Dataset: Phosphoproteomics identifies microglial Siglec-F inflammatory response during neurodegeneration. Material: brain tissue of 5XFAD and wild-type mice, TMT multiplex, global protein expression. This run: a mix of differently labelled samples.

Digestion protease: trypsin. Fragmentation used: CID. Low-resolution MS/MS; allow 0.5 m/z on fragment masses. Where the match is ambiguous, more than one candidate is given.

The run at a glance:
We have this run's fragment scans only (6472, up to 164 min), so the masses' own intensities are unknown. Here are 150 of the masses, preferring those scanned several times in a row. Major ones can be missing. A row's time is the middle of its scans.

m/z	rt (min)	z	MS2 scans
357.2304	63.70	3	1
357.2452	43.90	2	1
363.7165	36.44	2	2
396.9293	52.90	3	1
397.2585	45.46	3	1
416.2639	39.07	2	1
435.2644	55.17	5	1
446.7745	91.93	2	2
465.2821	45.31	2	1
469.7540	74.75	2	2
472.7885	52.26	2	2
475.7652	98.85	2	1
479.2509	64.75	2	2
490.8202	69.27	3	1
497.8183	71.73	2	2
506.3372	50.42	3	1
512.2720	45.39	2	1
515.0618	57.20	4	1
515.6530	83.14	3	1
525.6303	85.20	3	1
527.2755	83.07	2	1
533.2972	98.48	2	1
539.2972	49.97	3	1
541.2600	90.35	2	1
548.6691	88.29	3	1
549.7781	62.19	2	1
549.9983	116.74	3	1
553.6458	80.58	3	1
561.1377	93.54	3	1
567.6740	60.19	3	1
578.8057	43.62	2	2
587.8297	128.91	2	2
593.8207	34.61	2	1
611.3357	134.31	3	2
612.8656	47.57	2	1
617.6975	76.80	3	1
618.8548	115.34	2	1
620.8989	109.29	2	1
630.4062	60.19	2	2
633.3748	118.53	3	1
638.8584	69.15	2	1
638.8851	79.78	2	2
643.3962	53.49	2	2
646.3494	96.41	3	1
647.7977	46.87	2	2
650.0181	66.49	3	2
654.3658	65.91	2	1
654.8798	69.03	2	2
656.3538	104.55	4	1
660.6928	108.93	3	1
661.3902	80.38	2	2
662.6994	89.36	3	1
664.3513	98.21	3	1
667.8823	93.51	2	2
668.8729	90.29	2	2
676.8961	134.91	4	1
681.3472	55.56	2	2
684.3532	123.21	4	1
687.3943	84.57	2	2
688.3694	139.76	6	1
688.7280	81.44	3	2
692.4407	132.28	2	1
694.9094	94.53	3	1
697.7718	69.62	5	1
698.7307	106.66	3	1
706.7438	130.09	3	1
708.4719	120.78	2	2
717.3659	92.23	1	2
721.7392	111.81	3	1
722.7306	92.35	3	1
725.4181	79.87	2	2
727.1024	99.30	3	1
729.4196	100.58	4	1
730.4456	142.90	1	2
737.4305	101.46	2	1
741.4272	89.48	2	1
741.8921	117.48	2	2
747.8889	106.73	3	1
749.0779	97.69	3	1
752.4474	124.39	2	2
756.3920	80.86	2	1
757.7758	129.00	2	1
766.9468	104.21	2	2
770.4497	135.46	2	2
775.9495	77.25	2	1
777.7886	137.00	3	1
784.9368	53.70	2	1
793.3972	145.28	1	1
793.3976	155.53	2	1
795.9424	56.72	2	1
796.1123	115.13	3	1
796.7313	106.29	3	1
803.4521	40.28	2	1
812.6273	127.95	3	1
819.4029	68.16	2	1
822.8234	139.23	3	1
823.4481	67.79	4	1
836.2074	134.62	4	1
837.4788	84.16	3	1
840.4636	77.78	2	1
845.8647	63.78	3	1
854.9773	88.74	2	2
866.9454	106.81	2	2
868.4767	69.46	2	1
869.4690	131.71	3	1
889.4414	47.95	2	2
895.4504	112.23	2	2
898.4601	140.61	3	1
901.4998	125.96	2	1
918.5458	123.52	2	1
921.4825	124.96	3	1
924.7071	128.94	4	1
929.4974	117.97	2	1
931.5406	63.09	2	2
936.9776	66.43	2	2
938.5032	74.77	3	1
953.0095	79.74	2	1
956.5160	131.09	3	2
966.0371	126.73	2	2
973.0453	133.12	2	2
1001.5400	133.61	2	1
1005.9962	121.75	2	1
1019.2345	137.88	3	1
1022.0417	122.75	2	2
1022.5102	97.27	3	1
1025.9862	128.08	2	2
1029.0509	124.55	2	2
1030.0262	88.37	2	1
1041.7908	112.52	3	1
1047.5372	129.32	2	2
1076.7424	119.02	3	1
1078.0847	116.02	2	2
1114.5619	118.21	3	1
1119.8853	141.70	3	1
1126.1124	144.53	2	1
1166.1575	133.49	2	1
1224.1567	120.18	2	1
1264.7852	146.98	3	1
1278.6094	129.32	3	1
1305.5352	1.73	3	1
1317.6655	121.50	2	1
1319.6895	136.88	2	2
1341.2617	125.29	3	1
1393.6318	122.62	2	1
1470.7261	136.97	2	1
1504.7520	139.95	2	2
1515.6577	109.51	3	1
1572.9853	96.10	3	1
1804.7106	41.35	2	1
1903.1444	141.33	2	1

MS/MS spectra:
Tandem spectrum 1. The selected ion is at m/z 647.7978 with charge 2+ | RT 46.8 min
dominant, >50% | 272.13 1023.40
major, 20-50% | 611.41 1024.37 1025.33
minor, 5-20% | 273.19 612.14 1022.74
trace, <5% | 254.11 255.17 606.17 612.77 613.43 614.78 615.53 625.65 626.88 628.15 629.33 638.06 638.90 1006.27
Marked peaks: 272.13 y2 | 1023.40 b7 | 254.11 y2-H2O | 1024.37 b7 isotope
ID: (tmt)-NMMAAC(cam)DPR [0.90]
Protein: Tubulin beta-4A chain (Tubb4a, Q9D6F9) (or a close relative)

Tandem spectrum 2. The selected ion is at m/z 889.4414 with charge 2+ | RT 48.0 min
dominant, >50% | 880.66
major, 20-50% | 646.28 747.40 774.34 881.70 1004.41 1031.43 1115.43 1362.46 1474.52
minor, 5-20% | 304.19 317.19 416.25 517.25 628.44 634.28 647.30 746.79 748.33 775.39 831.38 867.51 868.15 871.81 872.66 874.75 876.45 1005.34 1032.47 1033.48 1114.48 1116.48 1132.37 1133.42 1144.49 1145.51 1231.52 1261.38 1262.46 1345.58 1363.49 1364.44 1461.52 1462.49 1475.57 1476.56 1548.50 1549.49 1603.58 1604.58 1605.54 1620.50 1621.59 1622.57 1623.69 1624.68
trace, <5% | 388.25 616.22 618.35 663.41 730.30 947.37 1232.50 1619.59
Marked peaks: 304.19 y2 | 634.28 y5 | 747.40 y6 | 876.45 y7 | 947.37 y8 | 1004.41 y9 | 1132.37 y10 | 1261.38 y11 | 1362.46 y12 | 1461.52 y13 | 317.19 b1 | 416.25 b2 | 517.25 b3 | 646.28 b4 | 774.34 b5 | 831.38 b6 | 1031.43 b8 | 1144.49 b9 | 1231.52 b10 | 1474.52 b12 | 1603.58 b13 | 616.22 y5-H2O | 730.30 y6-NH3 | 1114.48 y10-H2O | 1115.43 y10-NH3 | 628.44 b4-H2O | 388.25 a2 | 618.35 a4 | 880.66 prec-H2O++ | 647.30 b4 isotope | 748.33 y6 isotope | 775.39 b5 isotope | 1005.34 y9 isotope | 1032.47 b8 isotope | 1116.48 y10-NH3 isotope | 1133.42 y10 isotope | 1145.51 b9 isotope | 1232.50 b10 isotope | 1262.46 y11 isotope | 1363.49 y12 isotope | 1462.49 y13 isotope | 1475.57 b12 isotope | 1604.58 b13 isotope
ID: (tmt)-SVTEQGAELSNEER [0.99]
Protein: 14-3-3 protein zeta/delta (Ywhaz, P63101)

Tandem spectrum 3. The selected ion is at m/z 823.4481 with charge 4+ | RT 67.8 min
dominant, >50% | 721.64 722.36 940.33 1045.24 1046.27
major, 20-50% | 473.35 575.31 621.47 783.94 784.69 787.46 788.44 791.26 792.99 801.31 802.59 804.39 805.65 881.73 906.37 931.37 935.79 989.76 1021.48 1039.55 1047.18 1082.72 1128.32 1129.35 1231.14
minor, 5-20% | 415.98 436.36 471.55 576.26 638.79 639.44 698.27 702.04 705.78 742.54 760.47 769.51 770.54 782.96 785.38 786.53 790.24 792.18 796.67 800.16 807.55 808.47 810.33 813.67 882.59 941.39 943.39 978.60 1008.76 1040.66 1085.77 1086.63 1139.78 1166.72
Marked peaks: 473.35 y2 | 415.98 y3++ | 1139.78 y14++ | 906.37 y19+++ | 575.31 b3 | 1128.32 b9 | 1231.14 b19++ | 940.33 b20+++ | 576.26 b3 isotope | 1129.35 b9 isotope
ID: (tmt)-ESEPQAAADATEVK(tmt)ESTEEK(tmt)PK(tmt) [0.99]
Protein: Brain acid soluble protein 1 (Basp1, Q91XV3)

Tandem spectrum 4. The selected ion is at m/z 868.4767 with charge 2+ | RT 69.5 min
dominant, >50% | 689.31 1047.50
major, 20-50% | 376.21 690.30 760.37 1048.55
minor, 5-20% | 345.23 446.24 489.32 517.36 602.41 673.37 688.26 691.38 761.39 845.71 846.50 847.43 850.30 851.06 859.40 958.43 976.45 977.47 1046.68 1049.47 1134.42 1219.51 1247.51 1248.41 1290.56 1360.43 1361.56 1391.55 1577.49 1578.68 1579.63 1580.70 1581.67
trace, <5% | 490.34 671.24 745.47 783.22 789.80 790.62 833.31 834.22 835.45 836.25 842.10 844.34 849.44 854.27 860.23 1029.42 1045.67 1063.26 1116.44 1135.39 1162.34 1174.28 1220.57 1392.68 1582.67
Marked peaks: 376.21 y1 | 602.41 y3 | 673.37 y4 | 1047.50 y8 | 1219.51 y10 | 1290.56 y11 | 1391.55 y12 | 345.23 b1 | 446.24 b2 | 517.36 b3 | 689.31 b5 | 847.43 b7 | 1063.26 b9 | 1134.42 b10 | 1247.51 b11 | 1360.43 b12 | 1029.42 y8-H2O | 671.24 b5-H2O | 1116.44 b10-H2O | 489.32 y2 or a3 | 760.37 y5 or b6 | 976.45 y7 or b8 | 859.40 prec-H2O++ | 690.30 b5 isotope | 1048.55 y8 isotope | 1135.39 b10 isotope | 1220.57 y10 isotope | 1248.41 b11 isotope | 1361.56 b12 isotope | 1392.68 y12 isotope
ID: (tmt)-DTAGDASESALLK(tmt) [0.99]
Protein: Sodium/potassium-transporting ATPase subunit alpha-2 (Atp1a2, Q6PIE5)

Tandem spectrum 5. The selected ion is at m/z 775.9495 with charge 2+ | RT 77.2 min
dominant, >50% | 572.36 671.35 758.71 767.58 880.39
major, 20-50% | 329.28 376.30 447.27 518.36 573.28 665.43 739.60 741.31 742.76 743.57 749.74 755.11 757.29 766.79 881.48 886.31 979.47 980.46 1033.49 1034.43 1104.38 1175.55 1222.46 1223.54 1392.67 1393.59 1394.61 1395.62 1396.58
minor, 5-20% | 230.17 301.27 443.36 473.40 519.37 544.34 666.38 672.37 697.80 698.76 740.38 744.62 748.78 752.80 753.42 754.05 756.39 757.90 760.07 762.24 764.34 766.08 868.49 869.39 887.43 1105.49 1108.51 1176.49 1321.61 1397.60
Marked peaks: 376.30 y1 | 447.27 y2 | 518.36 y3 | 665.43 y4 | 880.39 y6 | 979.47 y7 | 1108.51 y8 | 1222.46 y9 | 329.28 b1 | 443.36 b2 | 572.36 b3 | 671.35 b4 | 886.31 b6 | 1033.49 b7 | 1104.38 b8 | 1175.55 b9 | 741.31 b5-NH3 | 868.49 b6-H2O | 301.27 a1 | 544.34 a3 | 766.79 prec-H2O++ | 519.37 y3 isotope | 573.28 b3 isotope | 666.38 y4 isotope | 672.37 b4 isotope | 881.48 y6 isotope | 887.43 b6 isotope | 980.46 y7 isotope | 1034.43 b7 isotope | 1105.49 b8 isotope | 1176.49 b9 isotope | 1223.54 y9 isotope
ID: (tmt)-VNEVSQFAAK(tmt) [0.99]
Protein: Spectrin alpha chain, non-erythrocytic 1 (Sptan1, P16546)

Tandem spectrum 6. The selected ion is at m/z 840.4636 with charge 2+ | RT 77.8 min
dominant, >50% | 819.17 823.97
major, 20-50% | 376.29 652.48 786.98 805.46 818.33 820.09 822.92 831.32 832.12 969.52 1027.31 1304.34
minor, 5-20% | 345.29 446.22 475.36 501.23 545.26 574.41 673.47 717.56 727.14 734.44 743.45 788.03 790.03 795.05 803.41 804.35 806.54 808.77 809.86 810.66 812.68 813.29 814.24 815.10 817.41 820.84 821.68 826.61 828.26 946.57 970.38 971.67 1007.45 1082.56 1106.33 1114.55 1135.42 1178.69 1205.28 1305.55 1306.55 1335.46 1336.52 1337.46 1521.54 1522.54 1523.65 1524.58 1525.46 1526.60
Marked peaks: 376.29 y1 | 475.36 y2 | 574.41 y3 | 734.44 y4 | 1007.45 y6 | 345.29 b1 | 446.22 b2 | 545.26 b3 | 673.47 b4 | 946.57 b6 | 805.46 a5 | 831.32 prec-H2O++
ID: (tmt)-DTVQC(cam)LC(cam)VVK(tmt) [0.99]
Protein: Myelin-associated glycoprotein (Mag, P20917)

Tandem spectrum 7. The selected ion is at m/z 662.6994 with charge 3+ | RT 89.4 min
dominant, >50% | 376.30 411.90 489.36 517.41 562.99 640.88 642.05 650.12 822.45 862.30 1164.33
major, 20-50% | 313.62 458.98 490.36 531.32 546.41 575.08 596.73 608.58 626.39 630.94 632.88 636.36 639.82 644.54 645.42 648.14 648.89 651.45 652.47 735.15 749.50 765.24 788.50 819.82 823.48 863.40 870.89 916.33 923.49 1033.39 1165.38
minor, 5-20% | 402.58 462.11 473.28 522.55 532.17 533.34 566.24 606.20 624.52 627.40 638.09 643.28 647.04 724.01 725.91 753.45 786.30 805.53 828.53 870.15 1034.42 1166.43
Marked peaks: 376.30 y1 | 489.36 y2 | 626.39 y3 | 313.62 y3++ | 411.90 y5++ | 562.99 y8++ | 862.30 b5 | 1033.39 b7 | 517.41 b7++ | 1164.33 b8 | 749.50 b11++ | 822.45 y5 or y12++ | 627.40 y3 isotope | 863.40 b5 isotope | 1034.42 b7 isotope | 1165.38 b8 isotope
ID: (tmt)-LFQEDNGMPVHLK(tmt) [0.99]
Protein: Cytochrome c oxidase subunit 7A2, mitochondrial (Cox7a2, P48771)

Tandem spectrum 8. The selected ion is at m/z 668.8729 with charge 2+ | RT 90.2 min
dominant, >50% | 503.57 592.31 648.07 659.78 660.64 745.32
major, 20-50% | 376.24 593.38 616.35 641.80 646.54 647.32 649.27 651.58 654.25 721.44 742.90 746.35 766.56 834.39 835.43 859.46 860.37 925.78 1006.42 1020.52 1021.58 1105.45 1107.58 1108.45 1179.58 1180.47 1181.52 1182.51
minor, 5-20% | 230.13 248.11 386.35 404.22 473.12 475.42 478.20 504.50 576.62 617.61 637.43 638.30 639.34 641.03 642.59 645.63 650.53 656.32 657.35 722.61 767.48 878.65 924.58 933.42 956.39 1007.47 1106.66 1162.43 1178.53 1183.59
Marked peaks: 478.20 y4 | 592.31 y5 | 721.44 y6 | 834.39 y7 | 933.42 y8 | 1020.52 y9 | 404.22 b2 | 616.35 b4 | 745.32 b5 | 859.46 b6 | 1006.42 b7 | 1105.45 b8 | 376.24 a2 | 475.42 a3 | 659.78 prec-H2O++ | 593.38 y5 isotope | 722.61 y6 isotope | 746.35 b5 isotope | 835.43 y7 isotope | 860.37 b6 isotope | 1007.47 b7 isotope | 1021.58 y9 isotope
ID: (tmt)-SSVLENFVGR [0.99]
Protein: Dynamin-1 (Dnm1, P39053) (or a close relative)

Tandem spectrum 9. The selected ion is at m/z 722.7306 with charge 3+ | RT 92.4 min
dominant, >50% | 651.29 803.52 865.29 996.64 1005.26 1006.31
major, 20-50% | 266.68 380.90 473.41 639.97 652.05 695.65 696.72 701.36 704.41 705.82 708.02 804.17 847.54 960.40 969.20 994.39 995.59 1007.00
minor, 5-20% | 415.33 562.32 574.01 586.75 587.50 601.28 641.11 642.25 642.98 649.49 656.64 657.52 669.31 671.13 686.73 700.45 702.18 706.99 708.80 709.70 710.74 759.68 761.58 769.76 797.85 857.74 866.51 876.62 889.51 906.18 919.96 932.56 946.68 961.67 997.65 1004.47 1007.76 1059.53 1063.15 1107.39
Marked peaks: 266.68 y2++ | 380.90 y4++ | 889.51 y5 | 960.40 y6 | 1059.53 y7 | 586.75 y8++ | 651.29 y9++ | 759.68 y11++ | 876.62 y13++ | 415.33 b2 | 562.32 b3 | 865.29 b6 | 994.39 b7 | 1107.39 b8 | 996.64 b14++ | 995.59 b7 isotope
ID: (tmt)-GQFSTDELVAEVEK(tmt)R [0.99]
Protein: Clathrin heavy chain 1 (Cltc, Q68FD5)

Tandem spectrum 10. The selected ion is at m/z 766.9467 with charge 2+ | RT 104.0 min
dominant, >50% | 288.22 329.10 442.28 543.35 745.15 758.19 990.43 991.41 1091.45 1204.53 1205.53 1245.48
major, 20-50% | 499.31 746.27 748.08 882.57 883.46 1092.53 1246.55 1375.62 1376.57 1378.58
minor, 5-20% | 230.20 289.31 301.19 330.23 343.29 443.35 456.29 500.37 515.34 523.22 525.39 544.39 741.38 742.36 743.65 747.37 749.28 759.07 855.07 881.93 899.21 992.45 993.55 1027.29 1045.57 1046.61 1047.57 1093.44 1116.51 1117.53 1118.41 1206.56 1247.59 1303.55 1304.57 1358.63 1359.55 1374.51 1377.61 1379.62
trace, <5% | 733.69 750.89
Marked peaks: 288.22 y2 | 990.43 y8 | 1091.45 y9 | 1204.53 y10 | 329.10 b1 | 442.28 b2 | 543.35 b3 | 882.57 b6 | 1045.57 b7 | 1116.51 b8 | 1245.48 b9 | 1358.63 b10 | 525.39 b3-H2O | 301.19 a1 | 515.34 a3 | 741.38 a5 | 758.19 prec-H2O++ | 443.35 b2 isotope | 544.39 b3 isotope | 991.41 y8 isotope | 1046.61 b7 isotope | 1092.53 y9 isotope | 1117.53 b8 isotope | 1205.53 y10 isotope | 1246.55 b9 isotope | 1359.55 b10 isotope
ID: (tmt)-VLTPELYAELR [0.99]
Protein: Creatine kinase B-type (Ckb, Q04447)

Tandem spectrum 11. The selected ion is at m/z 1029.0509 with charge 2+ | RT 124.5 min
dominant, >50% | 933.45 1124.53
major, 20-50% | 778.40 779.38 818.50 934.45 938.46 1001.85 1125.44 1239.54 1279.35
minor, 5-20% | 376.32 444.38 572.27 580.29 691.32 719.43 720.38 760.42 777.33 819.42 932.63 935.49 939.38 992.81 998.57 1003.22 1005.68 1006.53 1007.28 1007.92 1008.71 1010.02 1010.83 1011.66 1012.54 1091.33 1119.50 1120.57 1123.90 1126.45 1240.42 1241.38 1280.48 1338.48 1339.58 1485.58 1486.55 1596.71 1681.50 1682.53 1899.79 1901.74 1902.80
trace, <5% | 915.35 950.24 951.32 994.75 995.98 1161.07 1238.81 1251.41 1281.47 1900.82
Marked peaks: 376.32 y1 | 580.29 y3 | 778.40 y5 | 938.46 y6 | 1124.53 y7 | 1239.54 y8 | 1338.48 y9 | 1485.58 y10 | 444.38 b2 | 572.27 b3 | 719.43 b4 | 818.50 b5 | 933.45 b6 | 1119.50 b7 | 760.42 y5-H2O | 1596.71 y11-NH3 | 915.35 b6-H2O | 691.32 a4 | 720.38 b4 isotope | 779.38 y5 isotope | 819.42 b5 isotope | 934.45 b6 isotope | 939.38 y6 isotope | 1120.57 b7 isotope | 1125.44 y7 isotope | 1240.42 y8 isotope | 1339.58 y9 isotope | 1486.55 y10 isotope
ID: (tmt)-TIQFVDWC(cam)PTGFK(tmt) [0.99]
Protein: Tubulin alpha-1A chain (Tuba1a, P68369) (or a close relative)

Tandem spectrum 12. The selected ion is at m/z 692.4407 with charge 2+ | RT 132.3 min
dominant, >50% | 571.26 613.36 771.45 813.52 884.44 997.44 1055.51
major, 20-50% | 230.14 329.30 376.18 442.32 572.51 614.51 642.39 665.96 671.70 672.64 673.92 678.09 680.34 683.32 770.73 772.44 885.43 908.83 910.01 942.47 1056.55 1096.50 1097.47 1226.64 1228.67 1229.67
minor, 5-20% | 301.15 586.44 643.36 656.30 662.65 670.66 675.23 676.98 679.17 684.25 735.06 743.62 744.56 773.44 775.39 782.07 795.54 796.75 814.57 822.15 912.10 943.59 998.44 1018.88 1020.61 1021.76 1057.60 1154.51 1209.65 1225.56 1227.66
Marked peaks: 613.36 y5 | 813.52 y7 | 942.47 y8 | 1055.51 y9 | 329.30 b1 | 442.32 b2 | 571.26 b3 | 642.39 b4 | 771.45 b5 | 884.44 b6 | 997.44 b7 | 1096.50 b8 | 1209.65 b9 | 301.15 a1 | 683.32 prec-H2O++ | 614.51 y5 isotope | 643.36 b4 isotope | 772.44 b5 isotope | 814.57 y7 isotope | 885.43 b6 isotope | 943.59 y8 isotope | 998.44 b7 isotope | 1056.55 y9 isotope
ID: (tmt)-VLEAELLVLR [0.99]
Protein: Neurofilament light polypeptide (Nefl, P08551)

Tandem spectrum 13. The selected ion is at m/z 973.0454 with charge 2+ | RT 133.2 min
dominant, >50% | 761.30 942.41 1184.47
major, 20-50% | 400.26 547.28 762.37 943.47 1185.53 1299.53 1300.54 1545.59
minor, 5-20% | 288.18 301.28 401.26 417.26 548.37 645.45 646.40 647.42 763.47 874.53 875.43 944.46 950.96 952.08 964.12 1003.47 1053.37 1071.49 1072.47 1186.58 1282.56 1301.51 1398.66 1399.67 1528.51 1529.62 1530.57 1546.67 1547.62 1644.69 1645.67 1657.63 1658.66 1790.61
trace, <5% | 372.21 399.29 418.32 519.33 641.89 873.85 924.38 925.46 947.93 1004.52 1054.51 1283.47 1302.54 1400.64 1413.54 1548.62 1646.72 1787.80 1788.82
Marked peaks: 288.18 y2 | 417.26 y3 | 645.45 y5 | 942.41 y8 | 1071.49 y9 | 1184.47 y10 | 1299.53 y11 | 1398.66 y12 | 1545.59 y13 | 1644.69 y14 | 301.28 b1 | 400.26 b2 | 547.28 b3 | 646.40 b4 | 761.30 b5 | 874.53 b6 | 1003.47 b7 | 1413.54 b11 | 1657.63 b13 | 399.29 y3-H2O | 924.38 y8-H2O | 1053.37 y9-H2O | 372.21 a2 | 519.33 a3 | 1528.51 b12 or y13-NH3 | 964.12 prec-H2O++ | 401.26 b2 isotope | 418.32 y3 isotope | 548.37 b3 isotope | 647.42 b4 isotope | 762.37 b5 isotope | 875.43 b6 isotope | 943.47 y8 isotope | 1004.52 b7 isotope | 1185.53 y10 isotope | 1399.67 y12 isotope | 1546.67 y13 isotope | 1645.67 y14 isotope | 1658.66 b13 isotope
ID: (tmt)-AVFVDLEPTVIDEIR [0.99]
Protein: Tubulin alpha-4A chain (Tuba4a, P68368)

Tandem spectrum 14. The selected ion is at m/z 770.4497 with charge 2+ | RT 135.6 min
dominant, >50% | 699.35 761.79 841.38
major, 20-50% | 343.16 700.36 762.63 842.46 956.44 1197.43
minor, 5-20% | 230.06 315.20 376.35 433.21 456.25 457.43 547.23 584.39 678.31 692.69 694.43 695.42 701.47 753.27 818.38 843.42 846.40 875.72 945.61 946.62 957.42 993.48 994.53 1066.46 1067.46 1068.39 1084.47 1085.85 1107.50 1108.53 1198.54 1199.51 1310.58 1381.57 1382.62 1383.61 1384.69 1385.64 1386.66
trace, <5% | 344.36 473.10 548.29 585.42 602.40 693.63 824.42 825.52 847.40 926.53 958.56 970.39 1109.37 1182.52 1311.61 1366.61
Marked peaks: 376.35 y1 | 433.21 y2 | 547.23 y3 | 694.43 y4 | 841.38 y5 | 956.44 y6 | 1084.47 y7 | 1197.43 y8 | 343.16 b1 | 456.25 b2 | 584.39 b3 | 699.35 b4 | 846.40 b5 | 993.48 b6 | 1107.50 b7 | 824.42 y5-NH3 | 1066.46 y7-H2O | 1067.46 y7-NH3 | 315.20 a1 | 818.38 a5 | 761.79 prec-H2O++ | 457.43 b2 isotope | 548.29 y3 isotope | 585.42 b3 isotope | 695.42 y4 isotope | 700.36 b4 isotope | 842.46 y5 isotope | 847.40 b5 isotope | 957.42 y6 isotope | 994.53 b6 isotope | 1108.53 b7 isotope | 1198.54 y8 isotope
ID: (tmt)-LLQDFFNGK(tmt) [0.99]
Protein: Heat shock cognate 71 kDa protein (Hspa8, P63017) (or a close relative)

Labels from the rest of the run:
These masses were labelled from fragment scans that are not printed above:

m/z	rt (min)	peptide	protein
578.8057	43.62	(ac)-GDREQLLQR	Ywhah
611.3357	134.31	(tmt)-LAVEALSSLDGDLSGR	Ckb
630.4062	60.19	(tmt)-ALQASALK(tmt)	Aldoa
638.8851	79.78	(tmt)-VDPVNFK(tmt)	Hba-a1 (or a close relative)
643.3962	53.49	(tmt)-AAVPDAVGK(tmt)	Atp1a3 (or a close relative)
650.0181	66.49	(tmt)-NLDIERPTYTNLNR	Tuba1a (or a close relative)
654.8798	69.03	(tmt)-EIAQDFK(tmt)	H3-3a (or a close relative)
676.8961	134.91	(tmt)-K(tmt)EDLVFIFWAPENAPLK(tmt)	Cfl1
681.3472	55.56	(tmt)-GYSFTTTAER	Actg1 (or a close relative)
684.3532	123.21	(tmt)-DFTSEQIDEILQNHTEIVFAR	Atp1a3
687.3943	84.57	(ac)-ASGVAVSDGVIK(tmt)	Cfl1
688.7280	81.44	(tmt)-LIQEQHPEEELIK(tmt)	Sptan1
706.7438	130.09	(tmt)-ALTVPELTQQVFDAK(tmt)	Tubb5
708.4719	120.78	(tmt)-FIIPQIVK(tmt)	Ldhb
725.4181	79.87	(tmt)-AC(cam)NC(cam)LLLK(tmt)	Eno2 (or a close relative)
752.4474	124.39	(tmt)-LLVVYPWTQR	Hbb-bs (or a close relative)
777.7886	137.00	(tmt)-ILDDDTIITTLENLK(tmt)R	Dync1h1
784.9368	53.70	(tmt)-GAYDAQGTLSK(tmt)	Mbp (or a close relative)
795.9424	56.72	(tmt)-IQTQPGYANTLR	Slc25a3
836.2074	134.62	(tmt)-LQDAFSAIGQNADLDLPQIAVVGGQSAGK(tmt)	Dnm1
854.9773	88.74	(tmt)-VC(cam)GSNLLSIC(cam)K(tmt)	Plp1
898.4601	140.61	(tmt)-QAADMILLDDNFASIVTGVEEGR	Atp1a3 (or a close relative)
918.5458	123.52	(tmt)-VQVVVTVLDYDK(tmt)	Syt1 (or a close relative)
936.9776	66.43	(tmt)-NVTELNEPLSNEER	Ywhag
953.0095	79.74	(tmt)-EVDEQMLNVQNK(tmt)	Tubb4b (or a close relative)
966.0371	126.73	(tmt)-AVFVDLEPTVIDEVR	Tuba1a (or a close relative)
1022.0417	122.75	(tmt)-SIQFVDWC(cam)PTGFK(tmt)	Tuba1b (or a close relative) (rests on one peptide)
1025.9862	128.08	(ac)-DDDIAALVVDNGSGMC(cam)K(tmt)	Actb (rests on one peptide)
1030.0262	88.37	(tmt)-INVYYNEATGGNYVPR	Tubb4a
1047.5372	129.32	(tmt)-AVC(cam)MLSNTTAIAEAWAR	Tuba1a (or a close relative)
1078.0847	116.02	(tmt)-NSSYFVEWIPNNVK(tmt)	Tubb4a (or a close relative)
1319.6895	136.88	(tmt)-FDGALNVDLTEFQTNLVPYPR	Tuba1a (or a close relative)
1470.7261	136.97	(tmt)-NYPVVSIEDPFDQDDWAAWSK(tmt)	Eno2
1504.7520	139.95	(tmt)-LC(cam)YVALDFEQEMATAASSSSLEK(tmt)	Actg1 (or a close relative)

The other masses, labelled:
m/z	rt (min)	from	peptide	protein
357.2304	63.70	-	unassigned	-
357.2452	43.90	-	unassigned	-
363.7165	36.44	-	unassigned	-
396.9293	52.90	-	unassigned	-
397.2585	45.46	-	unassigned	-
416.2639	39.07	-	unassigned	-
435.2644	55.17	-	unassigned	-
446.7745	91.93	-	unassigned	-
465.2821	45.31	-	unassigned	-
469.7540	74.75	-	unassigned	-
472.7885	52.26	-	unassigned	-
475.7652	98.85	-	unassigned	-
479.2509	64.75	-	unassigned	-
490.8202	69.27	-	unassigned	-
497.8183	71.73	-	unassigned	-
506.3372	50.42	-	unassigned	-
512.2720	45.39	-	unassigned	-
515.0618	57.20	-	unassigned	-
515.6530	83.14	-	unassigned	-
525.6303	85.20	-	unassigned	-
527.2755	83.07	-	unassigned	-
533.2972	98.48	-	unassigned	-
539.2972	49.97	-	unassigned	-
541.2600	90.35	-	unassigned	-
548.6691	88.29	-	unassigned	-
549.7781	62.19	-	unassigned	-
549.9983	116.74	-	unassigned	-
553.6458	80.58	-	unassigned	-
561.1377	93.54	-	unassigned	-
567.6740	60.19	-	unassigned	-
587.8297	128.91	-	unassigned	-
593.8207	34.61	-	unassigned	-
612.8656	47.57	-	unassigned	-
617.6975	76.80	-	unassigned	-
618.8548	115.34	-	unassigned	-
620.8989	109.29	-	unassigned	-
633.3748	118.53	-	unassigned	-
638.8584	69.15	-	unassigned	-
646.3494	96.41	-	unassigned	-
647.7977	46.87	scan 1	(tmt)-NMMAAC(cam)DPR	Tubb4a (or a close relative)
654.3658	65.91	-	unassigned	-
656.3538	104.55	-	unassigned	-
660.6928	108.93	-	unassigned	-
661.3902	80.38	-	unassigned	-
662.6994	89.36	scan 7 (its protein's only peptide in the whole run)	(tmt)-LFQEDNGMPVHLK(tmt)	Cox7a2 (rests on one peptide)
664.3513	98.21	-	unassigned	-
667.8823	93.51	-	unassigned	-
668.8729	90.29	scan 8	(tmt)-SSVLENFVGR	Dnm1 (or a close relative)
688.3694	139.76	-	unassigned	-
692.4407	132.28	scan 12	(tmt)-VLEAELLVLR	Nefl
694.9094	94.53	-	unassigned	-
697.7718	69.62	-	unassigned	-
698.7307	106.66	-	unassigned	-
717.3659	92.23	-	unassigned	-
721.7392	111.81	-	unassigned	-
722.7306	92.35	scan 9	(tmt)-GQFSTDELVAEVEK(tmt)R	Cltc
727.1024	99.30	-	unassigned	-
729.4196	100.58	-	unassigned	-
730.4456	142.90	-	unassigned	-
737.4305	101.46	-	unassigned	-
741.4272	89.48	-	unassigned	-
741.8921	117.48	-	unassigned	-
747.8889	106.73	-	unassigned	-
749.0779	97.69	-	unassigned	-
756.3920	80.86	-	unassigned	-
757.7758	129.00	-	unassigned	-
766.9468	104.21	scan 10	(tmt)-VLTPELYAELR	Ckb
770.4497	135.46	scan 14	(tmt)-LLQDFFNGK(tmt)	Hspa8 (or a close relative)
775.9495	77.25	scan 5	(tmt)-VNEVSQFAAK(tmt)	Sptan1
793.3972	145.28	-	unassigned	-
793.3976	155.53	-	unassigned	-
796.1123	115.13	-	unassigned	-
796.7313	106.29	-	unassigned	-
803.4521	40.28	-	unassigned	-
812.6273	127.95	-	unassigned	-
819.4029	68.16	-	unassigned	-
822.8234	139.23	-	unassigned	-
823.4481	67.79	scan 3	(tmt)-ESEPQAAADATEVK(tmt)ESTEEK(tmt)PK(tmt)	Basp1
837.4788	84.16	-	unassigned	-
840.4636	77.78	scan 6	(tmt)-DTVQC(cam)LC(cam)VVK(tmt)	Mag
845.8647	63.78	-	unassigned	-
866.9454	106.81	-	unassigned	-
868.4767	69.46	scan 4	(tmt)-DTAGDASESALLK(tmt)	Atp1a2
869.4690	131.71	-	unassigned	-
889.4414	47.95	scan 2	(tmt)-SVTEQGAELSNEER	Ywhaz
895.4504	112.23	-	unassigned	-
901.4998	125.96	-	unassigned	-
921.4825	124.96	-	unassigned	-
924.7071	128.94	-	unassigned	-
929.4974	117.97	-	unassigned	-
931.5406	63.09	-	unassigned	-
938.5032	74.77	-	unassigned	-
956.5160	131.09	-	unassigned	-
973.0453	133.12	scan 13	(tmt)-AVFVDLEPTVIDEIR	Tuba4a
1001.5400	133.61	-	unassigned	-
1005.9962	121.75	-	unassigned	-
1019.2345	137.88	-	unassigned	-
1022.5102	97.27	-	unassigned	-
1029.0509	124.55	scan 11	(tmt)-TIQFVDWC(cam)PTGFK(tmt)	Tuba1a (or a close relative)
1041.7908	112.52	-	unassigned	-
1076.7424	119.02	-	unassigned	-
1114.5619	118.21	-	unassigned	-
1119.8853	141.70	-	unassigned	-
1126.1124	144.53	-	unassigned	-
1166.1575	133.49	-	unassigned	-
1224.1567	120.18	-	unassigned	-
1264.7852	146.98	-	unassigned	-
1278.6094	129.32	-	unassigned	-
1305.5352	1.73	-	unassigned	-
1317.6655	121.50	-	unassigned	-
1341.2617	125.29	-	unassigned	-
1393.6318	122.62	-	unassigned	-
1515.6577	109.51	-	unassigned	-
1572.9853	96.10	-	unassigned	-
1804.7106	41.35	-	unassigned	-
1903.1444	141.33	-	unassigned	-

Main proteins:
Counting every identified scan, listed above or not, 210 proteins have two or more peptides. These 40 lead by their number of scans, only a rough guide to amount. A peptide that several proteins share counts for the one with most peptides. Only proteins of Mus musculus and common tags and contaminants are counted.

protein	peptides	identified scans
Sodium/potassium-transporting ATPase subunit alpha-3 (Atp1a3, Q6PIC6)	32	44
Tubulin alpha-1A chain (Tuba1a, P68369) (or a close relative)	19	43
Tubulin beta-4A chain (Tubb4a, Q9D6F9)	20	40
Spectrin alpha chain, non-erythrocytic 1 (Sptan1, P16546)	33	35
Actin, cytoplasmic 2 (Actg1, P63260)	15	31
Dihydropyrimidinase-related protein 2 (Dpysl2, O08553)	14	23
Pyruvate kinase PKM (Pkm, P52480)	17	22
Clathrin heavy chain 1 (Cltc, Q68FD5)	19	21
Alpha-enolase (Eno1, P17182)	15	21
ATP synthase F(1) complex subunit alpha, mitochondrial (Atp5f1a, Q03265)	16	20
Fructose-bisphosphate aldolase A (Aldoa, P05064)	15	20
Heat shock cognate 71 kDa protein (Hspa8, P63017)	14	20
ATP synthase F(1) complex catalytic subunit beta, mitochondrial (Atp5f1b, P56480)	12	19
Glyceraldehyde-3-phosphate dehydrogenase (Gapdh, P16858)	15	18
Creatine kinase B-type (Ckb, Q04447)	12	18
Gamma-enolase (Eno2, P17183)	11	18
Dynamin-1 (Dnm1, P39053)	14	16
Hexokinase-1 (Hk1, P17710)	14	15
Malate dehydrogenase, mitochondrial (Mdh2, P08249)	11	15
14-3-3 protein zeta/delta (Ywhaz, P63101)	11	15
Excitatory amino acid transporter 2 (Slc1a2, P43006)	8	14
Synapsin-1 (Syn1, O88935)	11	13
Vesicle-fusing ATPase (Nsf, P46460)	12	12
Beta-globin (Hbb-bs, A8DUK4)	8	12
Non-selective voltage-gated ion channel VDAC1 (Vdac1, Q60932)	10	11
Syntaxin-binding protein 1 (Stxbp1, O08599)	9	11
Sodium/potassium-transporting ATPase subunit alpha-1 (Atp1a1, Q8VDN2)	10	10
ADP/ATP translocase 1 (Slc25a4, P48962)	9	10
Spectrin beta chain, non-erythrocytic 1 (Sptbn1, Q62261)	9	10
Phosphoglycerate kinase 1 (Pgk1, P09411)	8	10
Guanine nucleotide-binding protein G(o) subunit alpha (Gnao1, P18872)	8	10
Myelin proteolipid protein (Plp1, P60202)	4	10
Guanine nucleotide-binding protein G(I)/G(S)/G(T) subunit beta-1 (Gnb1, P62874)	9	9
Albumin (Alb, P07724)	9	9
Calcium/calmodulin-dependent protein kinase type II subunit alpha (Camk2a, P11798)	9	9
Glial fibrillary acidic protein (Gfap, P03995)	9	9
14-3-3 protein epsilon (Ywhae, P62259)	8	9
Brain acid soluble protein 1 (Basp1, Q91XV3)	8	9
2',3'-cyclic-nucleotide 3'-phosphodiesterase (Cnp, P16330)	7	9
Cofilin-1 (Cfl1, P18760)	7	9